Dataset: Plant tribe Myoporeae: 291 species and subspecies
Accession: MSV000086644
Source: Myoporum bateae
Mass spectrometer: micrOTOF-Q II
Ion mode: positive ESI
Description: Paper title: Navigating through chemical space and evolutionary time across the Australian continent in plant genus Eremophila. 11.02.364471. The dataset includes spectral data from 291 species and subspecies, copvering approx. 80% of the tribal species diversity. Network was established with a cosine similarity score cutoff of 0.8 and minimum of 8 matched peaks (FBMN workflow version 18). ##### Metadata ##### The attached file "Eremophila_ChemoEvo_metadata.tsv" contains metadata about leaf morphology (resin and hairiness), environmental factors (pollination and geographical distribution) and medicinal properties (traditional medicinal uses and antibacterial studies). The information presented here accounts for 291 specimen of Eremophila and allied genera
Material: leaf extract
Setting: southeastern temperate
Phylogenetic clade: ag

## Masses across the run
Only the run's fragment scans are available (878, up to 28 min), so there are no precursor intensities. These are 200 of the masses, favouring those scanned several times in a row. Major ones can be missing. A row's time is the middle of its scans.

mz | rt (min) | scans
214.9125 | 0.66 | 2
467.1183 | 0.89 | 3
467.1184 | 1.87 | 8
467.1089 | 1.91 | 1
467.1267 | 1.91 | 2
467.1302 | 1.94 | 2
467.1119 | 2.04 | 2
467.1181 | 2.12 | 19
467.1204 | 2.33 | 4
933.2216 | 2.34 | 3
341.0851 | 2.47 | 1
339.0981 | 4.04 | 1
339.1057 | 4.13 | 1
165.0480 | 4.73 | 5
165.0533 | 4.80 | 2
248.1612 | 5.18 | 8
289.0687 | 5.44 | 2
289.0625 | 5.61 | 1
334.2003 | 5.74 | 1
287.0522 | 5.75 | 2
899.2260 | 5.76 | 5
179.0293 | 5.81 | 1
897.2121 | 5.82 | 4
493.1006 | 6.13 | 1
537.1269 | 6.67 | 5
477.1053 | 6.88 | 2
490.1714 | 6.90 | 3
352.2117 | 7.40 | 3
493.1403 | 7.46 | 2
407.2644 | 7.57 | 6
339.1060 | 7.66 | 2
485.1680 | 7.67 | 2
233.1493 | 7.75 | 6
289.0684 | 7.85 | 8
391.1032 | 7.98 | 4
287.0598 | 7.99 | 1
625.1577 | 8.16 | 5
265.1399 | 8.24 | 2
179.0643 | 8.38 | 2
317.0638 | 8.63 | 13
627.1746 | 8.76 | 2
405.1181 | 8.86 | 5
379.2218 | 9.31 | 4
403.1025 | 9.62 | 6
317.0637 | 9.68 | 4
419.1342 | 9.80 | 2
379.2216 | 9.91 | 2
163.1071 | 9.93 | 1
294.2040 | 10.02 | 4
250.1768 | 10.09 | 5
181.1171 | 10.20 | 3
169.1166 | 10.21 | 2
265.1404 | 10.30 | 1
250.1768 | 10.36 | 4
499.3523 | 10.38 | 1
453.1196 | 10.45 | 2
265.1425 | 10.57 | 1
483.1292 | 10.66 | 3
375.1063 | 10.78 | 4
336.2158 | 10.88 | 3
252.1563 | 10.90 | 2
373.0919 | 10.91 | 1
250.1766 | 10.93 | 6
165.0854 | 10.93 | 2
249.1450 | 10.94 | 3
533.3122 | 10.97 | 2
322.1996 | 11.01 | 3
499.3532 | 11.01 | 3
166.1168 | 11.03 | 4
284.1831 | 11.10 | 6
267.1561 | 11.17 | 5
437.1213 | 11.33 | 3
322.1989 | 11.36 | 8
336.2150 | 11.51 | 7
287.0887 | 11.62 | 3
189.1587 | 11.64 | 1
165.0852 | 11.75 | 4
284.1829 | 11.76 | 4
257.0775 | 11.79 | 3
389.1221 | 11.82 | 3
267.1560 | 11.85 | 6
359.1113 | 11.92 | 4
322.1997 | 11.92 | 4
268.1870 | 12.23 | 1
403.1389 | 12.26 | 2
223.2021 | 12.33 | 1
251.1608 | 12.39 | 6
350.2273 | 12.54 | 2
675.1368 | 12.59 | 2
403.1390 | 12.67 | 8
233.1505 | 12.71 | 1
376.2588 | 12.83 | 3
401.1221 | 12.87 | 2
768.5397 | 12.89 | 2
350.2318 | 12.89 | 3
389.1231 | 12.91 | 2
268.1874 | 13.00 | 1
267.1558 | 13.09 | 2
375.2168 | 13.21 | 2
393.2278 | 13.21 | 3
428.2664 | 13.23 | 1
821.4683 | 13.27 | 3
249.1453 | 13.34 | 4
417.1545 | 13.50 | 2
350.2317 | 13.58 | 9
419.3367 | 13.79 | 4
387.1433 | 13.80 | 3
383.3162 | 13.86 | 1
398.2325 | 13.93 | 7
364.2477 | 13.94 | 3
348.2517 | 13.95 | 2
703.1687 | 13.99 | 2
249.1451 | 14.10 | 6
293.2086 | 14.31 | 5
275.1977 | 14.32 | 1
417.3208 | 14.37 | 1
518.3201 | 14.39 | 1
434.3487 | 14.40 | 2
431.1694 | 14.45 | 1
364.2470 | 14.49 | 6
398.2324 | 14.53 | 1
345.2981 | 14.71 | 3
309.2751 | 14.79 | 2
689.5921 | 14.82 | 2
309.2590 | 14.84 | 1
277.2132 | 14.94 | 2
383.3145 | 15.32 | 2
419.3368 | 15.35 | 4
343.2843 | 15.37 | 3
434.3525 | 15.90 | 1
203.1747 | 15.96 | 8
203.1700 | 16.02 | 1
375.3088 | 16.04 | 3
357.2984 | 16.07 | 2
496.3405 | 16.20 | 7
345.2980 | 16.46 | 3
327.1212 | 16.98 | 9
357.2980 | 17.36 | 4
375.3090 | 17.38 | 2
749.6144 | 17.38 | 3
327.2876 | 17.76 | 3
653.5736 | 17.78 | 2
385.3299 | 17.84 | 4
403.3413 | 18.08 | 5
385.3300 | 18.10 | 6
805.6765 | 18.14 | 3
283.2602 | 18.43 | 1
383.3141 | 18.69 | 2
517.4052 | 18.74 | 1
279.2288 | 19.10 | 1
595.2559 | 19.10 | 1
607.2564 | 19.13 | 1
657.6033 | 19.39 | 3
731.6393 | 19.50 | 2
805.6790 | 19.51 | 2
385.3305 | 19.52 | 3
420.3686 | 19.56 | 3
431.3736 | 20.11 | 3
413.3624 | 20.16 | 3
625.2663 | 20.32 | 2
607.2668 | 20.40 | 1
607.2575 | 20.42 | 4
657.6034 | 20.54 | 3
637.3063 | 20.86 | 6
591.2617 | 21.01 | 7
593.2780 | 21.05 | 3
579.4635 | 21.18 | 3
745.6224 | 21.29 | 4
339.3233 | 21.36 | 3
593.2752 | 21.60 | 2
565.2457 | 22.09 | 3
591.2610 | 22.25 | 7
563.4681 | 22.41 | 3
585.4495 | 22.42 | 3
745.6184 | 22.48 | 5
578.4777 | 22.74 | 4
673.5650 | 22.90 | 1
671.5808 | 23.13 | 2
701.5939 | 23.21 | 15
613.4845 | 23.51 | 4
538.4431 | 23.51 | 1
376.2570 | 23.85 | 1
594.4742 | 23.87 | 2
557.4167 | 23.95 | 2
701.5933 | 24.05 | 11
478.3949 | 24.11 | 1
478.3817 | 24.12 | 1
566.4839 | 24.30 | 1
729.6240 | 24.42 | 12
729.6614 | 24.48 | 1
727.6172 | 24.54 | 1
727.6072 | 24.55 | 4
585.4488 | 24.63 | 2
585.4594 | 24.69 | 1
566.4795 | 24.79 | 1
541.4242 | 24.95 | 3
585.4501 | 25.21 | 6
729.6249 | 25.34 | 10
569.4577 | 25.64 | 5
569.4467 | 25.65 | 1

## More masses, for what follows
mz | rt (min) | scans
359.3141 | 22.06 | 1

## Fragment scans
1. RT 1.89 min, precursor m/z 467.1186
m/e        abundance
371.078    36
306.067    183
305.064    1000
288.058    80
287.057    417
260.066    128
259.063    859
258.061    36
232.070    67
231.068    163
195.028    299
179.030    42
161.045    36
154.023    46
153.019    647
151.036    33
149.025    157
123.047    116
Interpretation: [M+H]+, C21H22O12, O=C1c2c(O)cc(OC3OC(CO)C(O)C(O)C3O)cc2OC(c2ccc(O)c(O)c2)C1O, Taxifolin 7-glucoside [level 2] No standard was run, so an isomer is possible. Compound class: Flavonoids.
Peaks:
- 149.025: C8H5O3+
- 153.019: C7H5O4+
- 195.028: C9H7O5+
- 231.068: C13H11O4+
- 259.063: C14H11O5+
- 287.057: C15H11O6+
- 305.064: C15H13O7+

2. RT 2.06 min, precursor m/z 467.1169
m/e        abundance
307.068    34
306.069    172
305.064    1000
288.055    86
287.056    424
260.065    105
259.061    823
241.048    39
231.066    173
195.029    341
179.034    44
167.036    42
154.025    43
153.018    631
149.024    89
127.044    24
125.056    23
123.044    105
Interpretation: Level 2: Taxifolin 7-glucoside | C21H22O12 | [M+H]+ | O=C1c2c(O)cc(OC3OC(CO)C(O)C(O)C3O)cc2OC(c2ccc(O)c(O)c2)C1O The isomer Taxifolin-3-glucoside (O=C1c2c(O)cc(O)cc2OC(c2ccc(O)c(O)c2)C1OC1OC(CO)C(O)C(O)C1O) fits about as well. (Phenylpropanoids and polyketides > Flavonoids).
Peaks:
- 123.044: C7H7O2+
- 149.024: C8H5O3+
- 153.018: C7H5O4+
- 195.029: C9H7O5+
- 231.066: C13H11O4+
- 259.061: C14H11O5+
- 287.056: C15H11O6+
- 305.064: C15H13O7+

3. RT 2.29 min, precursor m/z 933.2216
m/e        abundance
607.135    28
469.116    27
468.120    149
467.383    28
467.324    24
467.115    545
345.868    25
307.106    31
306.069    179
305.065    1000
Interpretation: Likely Taxifolin 7-glucoside, O=C1c2c(O)cc(OC3OC(CO)C(O)C(O)C3O)cc2OC(c2ccc(O)c(O)c2)C1O or a close isomer (C21H22O12, [2M+H]+). Class: Flavonoids. Another ion of the same compound would help confirm this.
Peaks:
- 305.065: C15H13O7+

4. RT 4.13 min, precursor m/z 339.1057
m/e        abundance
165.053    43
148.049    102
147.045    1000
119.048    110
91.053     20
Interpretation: Neutral formula C16H18O8 ([M+H]+); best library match 1,3,4-trihydroxy-5-[(E)-3-(4-hydroxyphenyl)prop-2-enoyl]oxycyclohexane-1-carboxylic acid, SMILES O=C(C=Cc1ccc(O)cc1)OC1CC(O)(C(=O)O)CC(O)C1O. The isomer 4-P-Coumaroylquinic acid (O=C(C=Cc1ccc(O)cc1)OC1C(O)CC(O)(C(=O)O)CC1O) fits about as well. Compound class: Organic oxygen compounds / Organooxygen compounds.
Peaks:
- 91.053: C7H7+
- 119.048: C8H7O+
- 147.045: C9H7O2+
- 165.053: C9H9O3+

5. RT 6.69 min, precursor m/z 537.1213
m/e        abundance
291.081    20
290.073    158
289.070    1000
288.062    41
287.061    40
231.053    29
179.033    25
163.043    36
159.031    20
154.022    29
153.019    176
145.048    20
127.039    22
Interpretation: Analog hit: Luteolin 7-O-(6''-malonylglucoside) | O=C(O)CC(=O)OCC1OC(Oc2cc(O)c3c(=O)cc(-c4ccc(O)c(O)c4)oc3c2)C(O)C(O)C1O | [M+H]+ | delta +2.0157 | +H2. Ion C24H25O14+, neutral C24H24O14. Treat the relationship as a lead only.
Peaks:
- 127.039: C6H7O3+
- 145.048: C6H9O4+
- 159.031: C6H7O5+
- 287.061: C8H15O11+
- 289.070: C15H13O6+

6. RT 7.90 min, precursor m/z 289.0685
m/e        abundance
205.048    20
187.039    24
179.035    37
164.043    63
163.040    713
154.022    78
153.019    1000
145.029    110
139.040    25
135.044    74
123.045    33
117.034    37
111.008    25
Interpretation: Eriodictyol, C15H12O6, [M+H]+, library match (level 2). SMILES c1cc(O)c(O)cc1C1CC(=O)c2c(O)cc(O)cc2O1 The isomer 3-(3,4-Dihydroxyphenyl)-1-(2,4,6-trihydroxyphenyl)prop-2-en-1-one (O=C(C=Cc1ccc(O)c(O)c1)c1c(O)cc(O)cc1O) fits about as well. (Flavonoids).
Peaks:
- 111.008: C5H3O3+
- 117.034: C8H5O+
- 123.045: C7H7O2+
- 135.044: C8H7O2+
- 139.040: C7H7O3+
- 145.029: C9H5O2+
- 153.019: C7H5O4+
- 163.040: C9H7O3+
- 179.035: C9H7O4+
- 187.039: C11H7O3+
- 205.048: C11H9O4+

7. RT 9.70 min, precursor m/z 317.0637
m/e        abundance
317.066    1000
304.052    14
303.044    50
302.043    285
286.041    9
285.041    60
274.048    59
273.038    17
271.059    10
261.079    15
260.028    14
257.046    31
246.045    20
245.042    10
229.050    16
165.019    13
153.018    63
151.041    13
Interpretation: Tamarixetin, C16H12O7, [M+H]+, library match (level 2). SMILES COc1ccc(-c2oc3cc(O)cc(O)c3c(=O)c2O)cc1O Alternative with the same formula: Isorhamnetin (COc1cc(-c2oc3cc(O)cc(O)c3c(=O)c2O)ccc1O). (Phenylpropanoids and polyketides / Flavonoids).
Peaks:
- 151.041: C8H7O3+
- 153.018: C7H5O4+
- 165.019: C8H5O4+
- 229.050: C13H9O4+
- 257.046: C14H9O5+
- 261.079: C14H13O5+
- 271.059: C15H11O5+
- 273.038: C14H9O6+
- 285.041: C15H9O6+
- 317.066: C16H13O7+ precursor

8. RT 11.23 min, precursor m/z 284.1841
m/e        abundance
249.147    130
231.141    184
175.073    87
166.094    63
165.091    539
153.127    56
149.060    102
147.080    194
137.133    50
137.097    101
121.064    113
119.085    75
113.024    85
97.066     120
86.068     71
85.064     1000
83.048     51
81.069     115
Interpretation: Ion C15H26NO4+, likely [M+NH4]+ of C15H22O4; structure open.
Peaks:
- 81.069: C6H9+
- 83.048: C5H7O+
- 85.064: C5H9O+
- 97.066: C6H9O+
- 113.024: C5H5O3+
- 119.085: C9H11+
- 121.064: C8H9O+
- 137.097: C9H13O+
- 137.133: C10H17+
- 147.080: C10H11O+
- 149.060: C9H9O2+
- 153.127: C10H17O+
- 165.091: C10H13O2+
- 231.141: C15H19O2+
- 249.147: C15H21O3+

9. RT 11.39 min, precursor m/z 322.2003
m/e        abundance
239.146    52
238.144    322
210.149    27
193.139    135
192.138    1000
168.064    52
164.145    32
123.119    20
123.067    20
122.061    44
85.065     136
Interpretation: Best formula C18H27NO4 as [M+H]+; not identified further.
Peaks:
- 85.065: C5H9O+
- 122.061: C7H8NO+
- 168.064: C8H10NO3+
- 192.138: C12H18NO+
- 238.144: C13H20NO3+

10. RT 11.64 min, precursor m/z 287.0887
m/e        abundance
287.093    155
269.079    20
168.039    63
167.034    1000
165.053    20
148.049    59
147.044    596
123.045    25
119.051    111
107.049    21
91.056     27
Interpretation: [M+H]+, C16H14O5, COc1cc(O)c2c(c1)OC(c1ccc(O)cc1)CC2=O, Sakuranetin [level 2]. Belongs to Flavonoids.
Peaks:
- 91.056: C7H7+ benzyl/tropylium
- 107.049: C7H7O+
- 119.051: C8H7O+
- 123.045: C7H7O2+
- 147.044: C9H7O2+
- 167.034: C8H7O4+
- 287.093: C16H15O5+ precursor

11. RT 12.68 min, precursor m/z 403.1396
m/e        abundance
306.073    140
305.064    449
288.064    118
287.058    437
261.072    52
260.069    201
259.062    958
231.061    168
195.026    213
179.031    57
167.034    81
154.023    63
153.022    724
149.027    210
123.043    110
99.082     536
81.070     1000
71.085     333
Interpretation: Ion C21H23O8+, likely [M+H]+ of C21H22O8; structure open. Class: Flavonoids.
Peaks:
- 71.085: C5H11+
- 81.070: C6H9+
- 99.082: C6H11O+
- 123.043: C7H7O2+
- 167.034: C8H7O4+
- 259.062: C14H11O5+
- 287.058: C15H11O6+
- 305.064: C15H13O7+
Possible structures for C21H22O8 [M+H]+ (probability):
- CCCCCC(=O)OC1C(=O)c2c(O)cc(O)cc2OC1c1ccc(O)c(O)c1 (in silico): 0.18
- something else: 0.82

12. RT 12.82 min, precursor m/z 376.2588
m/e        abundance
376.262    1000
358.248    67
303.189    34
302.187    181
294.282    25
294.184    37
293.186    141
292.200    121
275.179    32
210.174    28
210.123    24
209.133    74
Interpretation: Likely CC(C)(C)C(=O)Nc1cc(NC(=O)C(C)(C)C)cc(NC(=O)C(C)(C)C)c1 (C21H33N3O3, [M+H]+).
Peaks:
- 210.123: C10H16N3O2+
- 275.179: C16H23N2O2+
- 292.200: C16H26N3O2+
- 293.186: C16H25N2O3+
- 302.187: C17H24N3O2+
- 358.248: C21H32N3O2+
- 376.262: C21H34N3O3+ precursor
Possible structures for C21H33N3O3 [M+H]+ (probability):
- CC(C)(C)C(=O)Nc1cc(NC(=O)C(C)(C)C)cc(NC(=O)C(C)(C)C)c1: 0.75
- something else: 0.25

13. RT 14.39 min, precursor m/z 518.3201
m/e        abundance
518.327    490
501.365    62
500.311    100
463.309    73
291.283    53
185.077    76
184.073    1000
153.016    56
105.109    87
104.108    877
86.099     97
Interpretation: Fragments are those of a lysophosphatidylcholine. Mass fits LPC 18:3, C26H48NO7P, as [M+H]+. The chain is known only by its carbons and double bonds.
Peaks:
- 86.099: C5H12N+
- 104.108: C5H14NO+
- 184.073: C5H15NO4P+
- 500.311: C26H47NO6P+
- 518.327: C26H49NO7P+ precursor

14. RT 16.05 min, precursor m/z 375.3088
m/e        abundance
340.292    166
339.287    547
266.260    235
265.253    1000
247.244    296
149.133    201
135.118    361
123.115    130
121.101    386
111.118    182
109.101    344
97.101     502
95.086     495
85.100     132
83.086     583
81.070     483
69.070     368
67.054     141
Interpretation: Likely the lipid MG 18:0;O (C21H42O5, [M+H]+).
Peaks:
- 67.054: C5H7+
- 69.070: C5H9+
- 81.070: C6H9+
- 83.086: C6H11+
- 85.100: C6H13+
- 95.086: C7H11+
- 97.101: C7H13+
- 109.101: C8H13+
- 111.118: C8H15+
- 121.101: C9H13+
- 135.118: C10H15+
- 149.133: C11H17+
- 247.244: C18H31+
- 265.253: C18H33O+
- 339.287: C21H39O3+

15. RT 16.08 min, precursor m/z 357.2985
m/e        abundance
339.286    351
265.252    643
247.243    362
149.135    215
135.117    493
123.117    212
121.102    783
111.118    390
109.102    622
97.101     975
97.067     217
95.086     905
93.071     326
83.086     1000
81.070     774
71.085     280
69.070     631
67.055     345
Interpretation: Appears at about the same time as scan 14, and together they fit one molecule, C21H42O5, as [M+H]+ there and [M+H-H2O]+ here. From this scan alone: [M+H]+ of MG 18:1, C21H40O4.
Peaks:
- 67.055: C5H7+
- 69.070: C5H9+
- 71.085: C5H11+
- 81.070: C6H9+
- 83.086: C6H11+
- 93.071: C7H9+
- 95.086: C7H11+
- 97.101: C7H13+
- 109.102: C8H13+
- 111.118: C8H15+
- 121.102: C9H13+
- 123.117: C9H15+
- 135.117: C10H15+
- 247.243: C18H31+
- 265.252: C18H33O+
- 339.286: C21H39O3+

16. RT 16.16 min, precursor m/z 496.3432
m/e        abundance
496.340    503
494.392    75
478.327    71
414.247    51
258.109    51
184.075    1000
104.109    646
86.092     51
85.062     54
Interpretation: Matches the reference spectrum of LPC 16:0: C24H51NO7P, ion [M]+. (lysophosphatidylcholine).
Peaks:
- 104.109: C5H14NO+
- 258.109: C8H21NO6P+
- 478.327: C24H49NO6P+
- 496.340: C24H51NO7P+ precursor

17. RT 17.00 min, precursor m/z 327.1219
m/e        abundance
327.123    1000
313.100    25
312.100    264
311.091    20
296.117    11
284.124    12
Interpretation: Ion C19H19O5+, likely [M+H]+ of C19H18O5; structure open.
Peaks:
- 311.091: C18H15O5+
- 327.123: C19H19O5+ precursor

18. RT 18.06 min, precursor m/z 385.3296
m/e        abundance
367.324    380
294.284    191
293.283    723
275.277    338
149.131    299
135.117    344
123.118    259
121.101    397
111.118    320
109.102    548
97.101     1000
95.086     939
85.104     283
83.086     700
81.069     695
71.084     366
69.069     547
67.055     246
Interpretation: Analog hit: MG 18:1 | [M+H]+ | delta +28.0313 | +C2H4. Likely C23H44O4, observed as [M+H]+. Suggests C2H4 more (chain two carbons longer, or two methyls). The formula is firmer than the structure.
Peaks:
- 67.055: C5H7+
- 69.069: C5H9+
- 71.084: C5H11+
- 81.069: C6H9+
- 83.086: C6H11+
- 95.086: C7H11+
- 97.101: C7H13+
- 109.102: C8H13+
- 111.118: C8H15+
- 121.101: C9H13+
- 123.118: C9H15+
- 135.117: C10H15+
- 149.131: C11H17+
- 275.277: C20H35+
- 293.283: C20H37O+
- 367.324: C23H43O3+

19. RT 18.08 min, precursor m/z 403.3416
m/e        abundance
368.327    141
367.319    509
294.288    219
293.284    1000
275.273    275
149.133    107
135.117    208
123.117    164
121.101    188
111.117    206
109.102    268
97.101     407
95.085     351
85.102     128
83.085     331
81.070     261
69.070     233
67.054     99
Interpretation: Likely the lipid MG 20:0;O (C23H46O5, [M+H]+).
Peaks:
- 67.054: C5H7+
- 69.070: C5H9+
- 81.070: C6H9+
- 83.085: C6H11+
- 85.102: C6H13+
- 95.085: C7H11+
- 97.101: C7H13+
- 109.102: C8H13+
- 111.117: C8H15+
- 121.101: C9H13+
- 123.117: C9H15+
- 135.117: C10H15+
- 149.133: C11H17+
- 275.273: C20H35+
- 293.284: C20H37O+
- 367.319: C23H43O3+

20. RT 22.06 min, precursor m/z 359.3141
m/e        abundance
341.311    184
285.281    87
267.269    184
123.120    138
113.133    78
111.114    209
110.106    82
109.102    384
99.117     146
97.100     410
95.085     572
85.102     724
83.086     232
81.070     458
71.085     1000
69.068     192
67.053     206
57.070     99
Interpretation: Tentative: MG 18:0 (C21H42O4, [M+H]+). Belongs to monoacylglycerol.
Peaks:
- 57.070: C4H9+
- 67.053: C5H7+
- 69.068: C5H9+
- 71.085: C5H11+
- 81.070: C6H9+
- 83.086: C6H11+
- 85.102: C6H13+
- 95.085: C7H11+
- 97.100: C7H13+
- 99.117: C7H15+
- 109.102: C8H13+
- 267.269: C18H35O+
- 285.281: C18H37O2+

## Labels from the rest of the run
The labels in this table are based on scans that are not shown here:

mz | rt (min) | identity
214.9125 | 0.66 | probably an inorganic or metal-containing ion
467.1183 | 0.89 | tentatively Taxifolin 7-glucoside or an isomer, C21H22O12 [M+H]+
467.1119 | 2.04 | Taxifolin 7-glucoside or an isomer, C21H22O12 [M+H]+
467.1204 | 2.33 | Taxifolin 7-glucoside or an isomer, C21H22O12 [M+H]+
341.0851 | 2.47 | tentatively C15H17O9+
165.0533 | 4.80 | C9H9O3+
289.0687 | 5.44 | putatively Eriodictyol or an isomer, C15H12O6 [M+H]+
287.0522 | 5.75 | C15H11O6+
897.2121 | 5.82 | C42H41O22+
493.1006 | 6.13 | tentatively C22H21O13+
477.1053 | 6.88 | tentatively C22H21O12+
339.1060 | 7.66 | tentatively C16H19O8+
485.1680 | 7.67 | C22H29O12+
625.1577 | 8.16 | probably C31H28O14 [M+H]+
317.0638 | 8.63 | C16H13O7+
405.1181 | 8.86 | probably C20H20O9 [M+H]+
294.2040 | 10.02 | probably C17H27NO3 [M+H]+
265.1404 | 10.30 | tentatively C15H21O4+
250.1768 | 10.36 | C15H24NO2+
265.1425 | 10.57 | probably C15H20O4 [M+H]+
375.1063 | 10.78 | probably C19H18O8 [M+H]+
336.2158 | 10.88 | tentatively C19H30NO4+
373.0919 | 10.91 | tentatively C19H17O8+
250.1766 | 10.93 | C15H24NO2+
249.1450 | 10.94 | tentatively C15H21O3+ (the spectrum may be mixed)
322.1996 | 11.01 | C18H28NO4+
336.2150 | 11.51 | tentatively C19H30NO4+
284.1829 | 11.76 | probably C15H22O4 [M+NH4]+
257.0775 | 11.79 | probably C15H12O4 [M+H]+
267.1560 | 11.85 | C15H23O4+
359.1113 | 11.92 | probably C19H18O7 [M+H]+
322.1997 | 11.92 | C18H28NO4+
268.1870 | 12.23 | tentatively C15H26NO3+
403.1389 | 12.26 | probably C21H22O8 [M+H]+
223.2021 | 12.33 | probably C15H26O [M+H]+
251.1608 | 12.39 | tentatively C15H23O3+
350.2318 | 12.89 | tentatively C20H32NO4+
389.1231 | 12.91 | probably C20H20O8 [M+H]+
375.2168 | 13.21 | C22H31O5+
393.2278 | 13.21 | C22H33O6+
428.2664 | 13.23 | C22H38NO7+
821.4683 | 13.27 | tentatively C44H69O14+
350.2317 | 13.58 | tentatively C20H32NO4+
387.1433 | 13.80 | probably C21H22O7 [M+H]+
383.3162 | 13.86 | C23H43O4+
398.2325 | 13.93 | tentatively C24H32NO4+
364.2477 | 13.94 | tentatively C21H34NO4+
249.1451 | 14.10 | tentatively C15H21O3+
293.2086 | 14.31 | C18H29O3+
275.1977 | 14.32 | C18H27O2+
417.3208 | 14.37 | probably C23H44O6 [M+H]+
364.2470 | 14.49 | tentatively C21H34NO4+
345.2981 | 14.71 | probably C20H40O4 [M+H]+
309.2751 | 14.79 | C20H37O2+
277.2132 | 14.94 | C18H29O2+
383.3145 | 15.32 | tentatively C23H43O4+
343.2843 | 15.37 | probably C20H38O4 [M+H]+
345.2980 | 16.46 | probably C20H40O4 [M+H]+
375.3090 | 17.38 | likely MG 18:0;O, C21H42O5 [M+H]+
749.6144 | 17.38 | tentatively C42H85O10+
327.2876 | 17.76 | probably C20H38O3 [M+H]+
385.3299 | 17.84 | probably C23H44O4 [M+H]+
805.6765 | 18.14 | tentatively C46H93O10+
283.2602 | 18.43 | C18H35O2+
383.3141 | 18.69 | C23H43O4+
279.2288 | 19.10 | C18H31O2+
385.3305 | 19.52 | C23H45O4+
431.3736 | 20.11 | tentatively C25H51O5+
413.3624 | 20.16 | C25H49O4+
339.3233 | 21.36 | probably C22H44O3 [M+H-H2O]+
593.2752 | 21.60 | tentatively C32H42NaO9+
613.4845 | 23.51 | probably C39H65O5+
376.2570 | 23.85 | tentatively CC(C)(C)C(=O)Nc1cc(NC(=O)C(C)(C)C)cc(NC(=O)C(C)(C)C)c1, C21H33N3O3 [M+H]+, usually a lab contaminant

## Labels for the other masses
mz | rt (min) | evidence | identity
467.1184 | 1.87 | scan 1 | putatively Taxifolin 7-glucoside or an isomer, C21H22O12 [M+H]+
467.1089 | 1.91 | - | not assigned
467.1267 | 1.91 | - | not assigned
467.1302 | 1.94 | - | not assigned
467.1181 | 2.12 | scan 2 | putatively Taxifolin 7-glucoside or an isomer, C21H22O12 [M+H]+
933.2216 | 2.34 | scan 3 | likely Taxifolin 7-glucoside or an isomer, C21H22O12 [2M+H]+
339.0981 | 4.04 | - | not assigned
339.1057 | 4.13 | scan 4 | putatively 1,3,4-trihydroxy-5-[(E)-3-(4-hydroxyphenyl)prop-2-enoyl]oxycyclohexane-1-carboxylic acid or an isomer, C16H18O8 [M+H]+
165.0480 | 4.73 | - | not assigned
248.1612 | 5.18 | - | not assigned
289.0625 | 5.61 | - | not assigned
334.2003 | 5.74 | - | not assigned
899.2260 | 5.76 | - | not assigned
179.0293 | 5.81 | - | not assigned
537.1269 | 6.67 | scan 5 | probably C24H24O14 [M+H]+
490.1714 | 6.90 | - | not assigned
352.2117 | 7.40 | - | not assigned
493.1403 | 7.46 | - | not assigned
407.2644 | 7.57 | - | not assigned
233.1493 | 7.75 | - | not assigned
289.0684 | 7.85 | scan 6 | putatively Eriodictyol or an isomer, C15H12O6 [M+H]+
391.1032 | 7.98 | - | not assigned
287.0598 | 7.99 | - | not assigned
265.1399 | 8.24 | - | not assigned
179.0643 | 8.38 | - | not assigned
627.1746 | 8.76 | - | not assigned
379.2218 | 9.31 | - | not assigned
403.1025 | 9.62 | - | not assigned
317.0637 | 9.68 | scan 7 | putatively Tamarixetin or an isomer, C16H12O7 [M+H]+
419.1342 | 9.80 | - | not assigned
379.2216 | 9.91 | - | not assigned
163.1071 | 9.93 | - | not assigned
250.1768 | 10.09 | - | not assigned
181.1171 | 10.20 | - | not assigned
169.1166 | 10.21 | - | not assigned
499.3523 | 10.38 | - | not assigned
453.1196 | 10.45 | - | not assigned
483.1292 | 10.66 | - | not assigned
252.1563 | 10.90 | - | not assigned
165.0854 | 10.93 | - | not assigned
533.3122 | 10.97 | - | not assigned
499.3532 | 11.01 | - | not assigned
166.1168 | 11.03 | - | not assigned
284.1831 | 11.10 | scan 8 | probably C15H22O4 [M+NH4]+
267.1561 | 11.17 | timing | probably [M+H]+ of the molecule that gives 284.1831 (C15H22O4)
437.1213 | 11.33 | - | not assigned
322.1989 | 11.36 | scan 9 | probably C18H27NO4 [M+H]+
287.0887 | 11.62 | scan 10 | putatively Sakuranetin, C16H14O5 [M+H]+
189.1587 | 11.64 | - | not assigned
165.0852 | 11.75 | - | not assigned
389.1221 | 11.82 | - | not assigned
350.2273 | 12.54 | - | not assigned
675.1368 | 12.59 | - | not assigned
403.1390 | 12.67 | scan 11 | probably C21H22O8 [M+H]+
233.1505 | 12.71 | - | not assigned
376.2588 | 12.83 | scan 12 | likely CC(C)(C)C(=O)Nc1cc(NC(=O)C(C)(C)C)cc(NC(=O)C(C)(C)C)c1, C21H33N3O3 [M+H]+, usually a lab contaminant
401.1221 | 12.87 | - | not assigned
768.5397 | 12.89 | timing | probably [2M+NH4]+ of the molecule that gives 376.2588 (C21H33N3O3), usually a lab contaminant
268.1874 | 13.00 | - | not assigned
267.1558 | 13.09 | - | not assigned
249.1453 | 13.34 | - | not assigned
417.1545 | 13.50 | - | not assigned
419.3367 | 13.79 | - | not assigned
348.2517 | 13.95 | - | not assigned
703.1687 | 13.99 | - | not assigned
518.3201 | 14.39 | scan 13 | LPC 18:3, C26H48NO7P [M+H]+
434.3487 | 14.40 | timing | probably [M+NH4]+ of the molecule that gives 417.3208 (C23H44O6)
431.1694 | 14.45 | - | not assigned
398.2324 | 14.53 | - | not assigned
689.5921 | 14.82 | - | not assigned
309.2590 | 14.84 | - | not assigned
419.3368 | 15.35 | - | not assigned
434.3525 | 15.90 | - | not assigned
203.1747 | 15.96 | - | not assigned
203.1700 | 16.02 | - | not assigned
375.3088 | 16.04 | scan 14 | likely MG 18:0;O, C21H42O5 [M+H]+
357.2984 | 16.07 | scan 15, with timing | MG 18:1, C21H40O4 [M+H]+, though it may just be [M+H-H2O]+ of the molecule that gives 375.3088 (likely MG 18:0;O)
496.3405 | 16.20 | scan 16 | putatively LPC 16:0, C24H51NO7P [M]+
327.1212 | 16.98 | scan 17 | probably C19H18O5 [M+H]+
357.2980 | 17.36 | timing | probably [M+H-H2O]+ of the molecule that gives 375.3090 (likely MG 18:0;O)
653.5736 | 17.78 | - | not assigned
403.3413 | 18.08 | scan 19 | likely MG 20:0;O, C23H46O5 [M+H]+
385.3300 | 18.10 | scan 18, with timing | probably [M+H-H2O]+ of the molecule that gives 403.3413 (likely MG 20:0;O)
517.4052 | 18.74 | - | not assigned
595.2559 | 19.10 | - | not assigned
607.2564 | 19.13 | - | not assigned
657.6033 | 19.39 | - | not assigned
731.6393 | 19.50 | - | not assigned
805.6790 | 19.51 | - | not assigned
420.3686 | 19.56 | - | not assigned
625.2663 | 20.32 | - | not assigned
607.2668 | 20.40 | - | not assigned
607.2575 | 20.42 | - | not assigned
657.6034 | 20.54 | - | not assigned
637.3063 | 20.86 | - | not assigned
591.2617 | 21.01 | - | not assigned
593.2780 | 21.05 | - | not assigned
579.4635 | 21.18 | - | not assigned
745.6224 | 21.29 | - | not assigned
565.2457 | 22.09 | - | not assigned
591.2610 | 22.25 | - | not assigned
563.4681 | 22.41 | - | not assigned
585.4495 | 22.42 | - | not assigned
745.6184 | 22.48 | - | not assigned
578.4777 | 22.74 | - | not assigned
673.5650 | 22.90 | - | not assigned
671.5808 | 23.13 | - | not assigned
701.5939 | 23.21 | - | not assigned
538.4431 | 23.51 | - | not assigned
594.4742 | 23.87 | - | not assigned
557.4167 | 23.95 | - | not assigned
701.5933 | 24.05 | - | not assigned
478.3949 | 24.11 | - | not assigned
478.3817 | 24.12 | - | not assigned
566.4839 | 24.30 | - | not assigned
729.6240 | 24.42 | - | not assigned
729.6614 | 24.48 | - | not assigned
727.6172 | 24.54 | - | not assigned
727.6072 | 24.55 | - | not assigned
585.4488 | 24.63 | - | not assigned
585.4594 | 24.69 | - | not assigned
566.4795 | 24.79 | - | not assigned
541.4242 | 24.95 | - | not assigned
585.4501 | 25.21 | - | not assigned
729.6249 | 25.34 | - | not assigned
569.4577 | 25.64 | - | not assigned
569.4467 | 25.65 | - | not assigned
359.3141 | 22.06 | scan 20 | tentatively MG 18:0 or an isomer, C21H42O4 [M+H]+

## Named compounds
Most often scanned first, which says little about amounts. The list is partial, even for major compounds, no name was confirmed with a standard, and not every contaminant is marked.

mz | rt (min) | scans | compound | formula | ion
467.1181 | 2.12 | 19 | putatively Taxifolin 7-glucoside or an isomer | C21H22O12 | [M+H]+
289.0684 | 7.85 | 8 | putatively Eriodictyol or an isomer | C15H12O6 | [M+H]+
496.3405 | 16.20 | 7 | putatively LPC 16:0 | C24H51NO7P | [M]+
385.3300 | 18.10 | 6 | likely MG 20:0;O | C23H46O5 | probably [M+H-H2O]+
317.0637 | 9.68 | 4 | putatively Tamarixetin or an isomer | C16H12O7 | [M+H]+
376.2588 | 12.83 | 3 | likely CC(C)(C)C(=O)Nc1cc(NC(=O)C(C)(C)C)cc(NC(=O)C(C)(C)C)c1, usually a lab contaminant | C21H33N3O3 | [M+H]+
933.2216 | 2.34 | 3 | likely Taxifolin 7-glucoside or an isomer | C21H22O12 | [2M+H]+
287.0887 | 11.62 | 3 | putatively Sakuranetin | C16H14O5 | [M+H]+
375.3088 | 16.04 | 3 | likely MG 18:0;O | C21H42O5 | [M+H]+
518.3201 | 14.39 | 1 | LPC 18:3 | C26H48NO7P | [M+H]+
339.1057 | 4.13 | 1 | putatively 1,3,4-trihydroxy-5-[(E)-3-(4-hydroxyphenyl)prop-2-enoyl]oxycyclohexane-1-carboxylic acid or an isomer | C16H18O8 | [M+H]+
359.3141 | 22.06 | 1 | tentatively MG 18:0 or an isomer | C21H42O4 | [M+H]+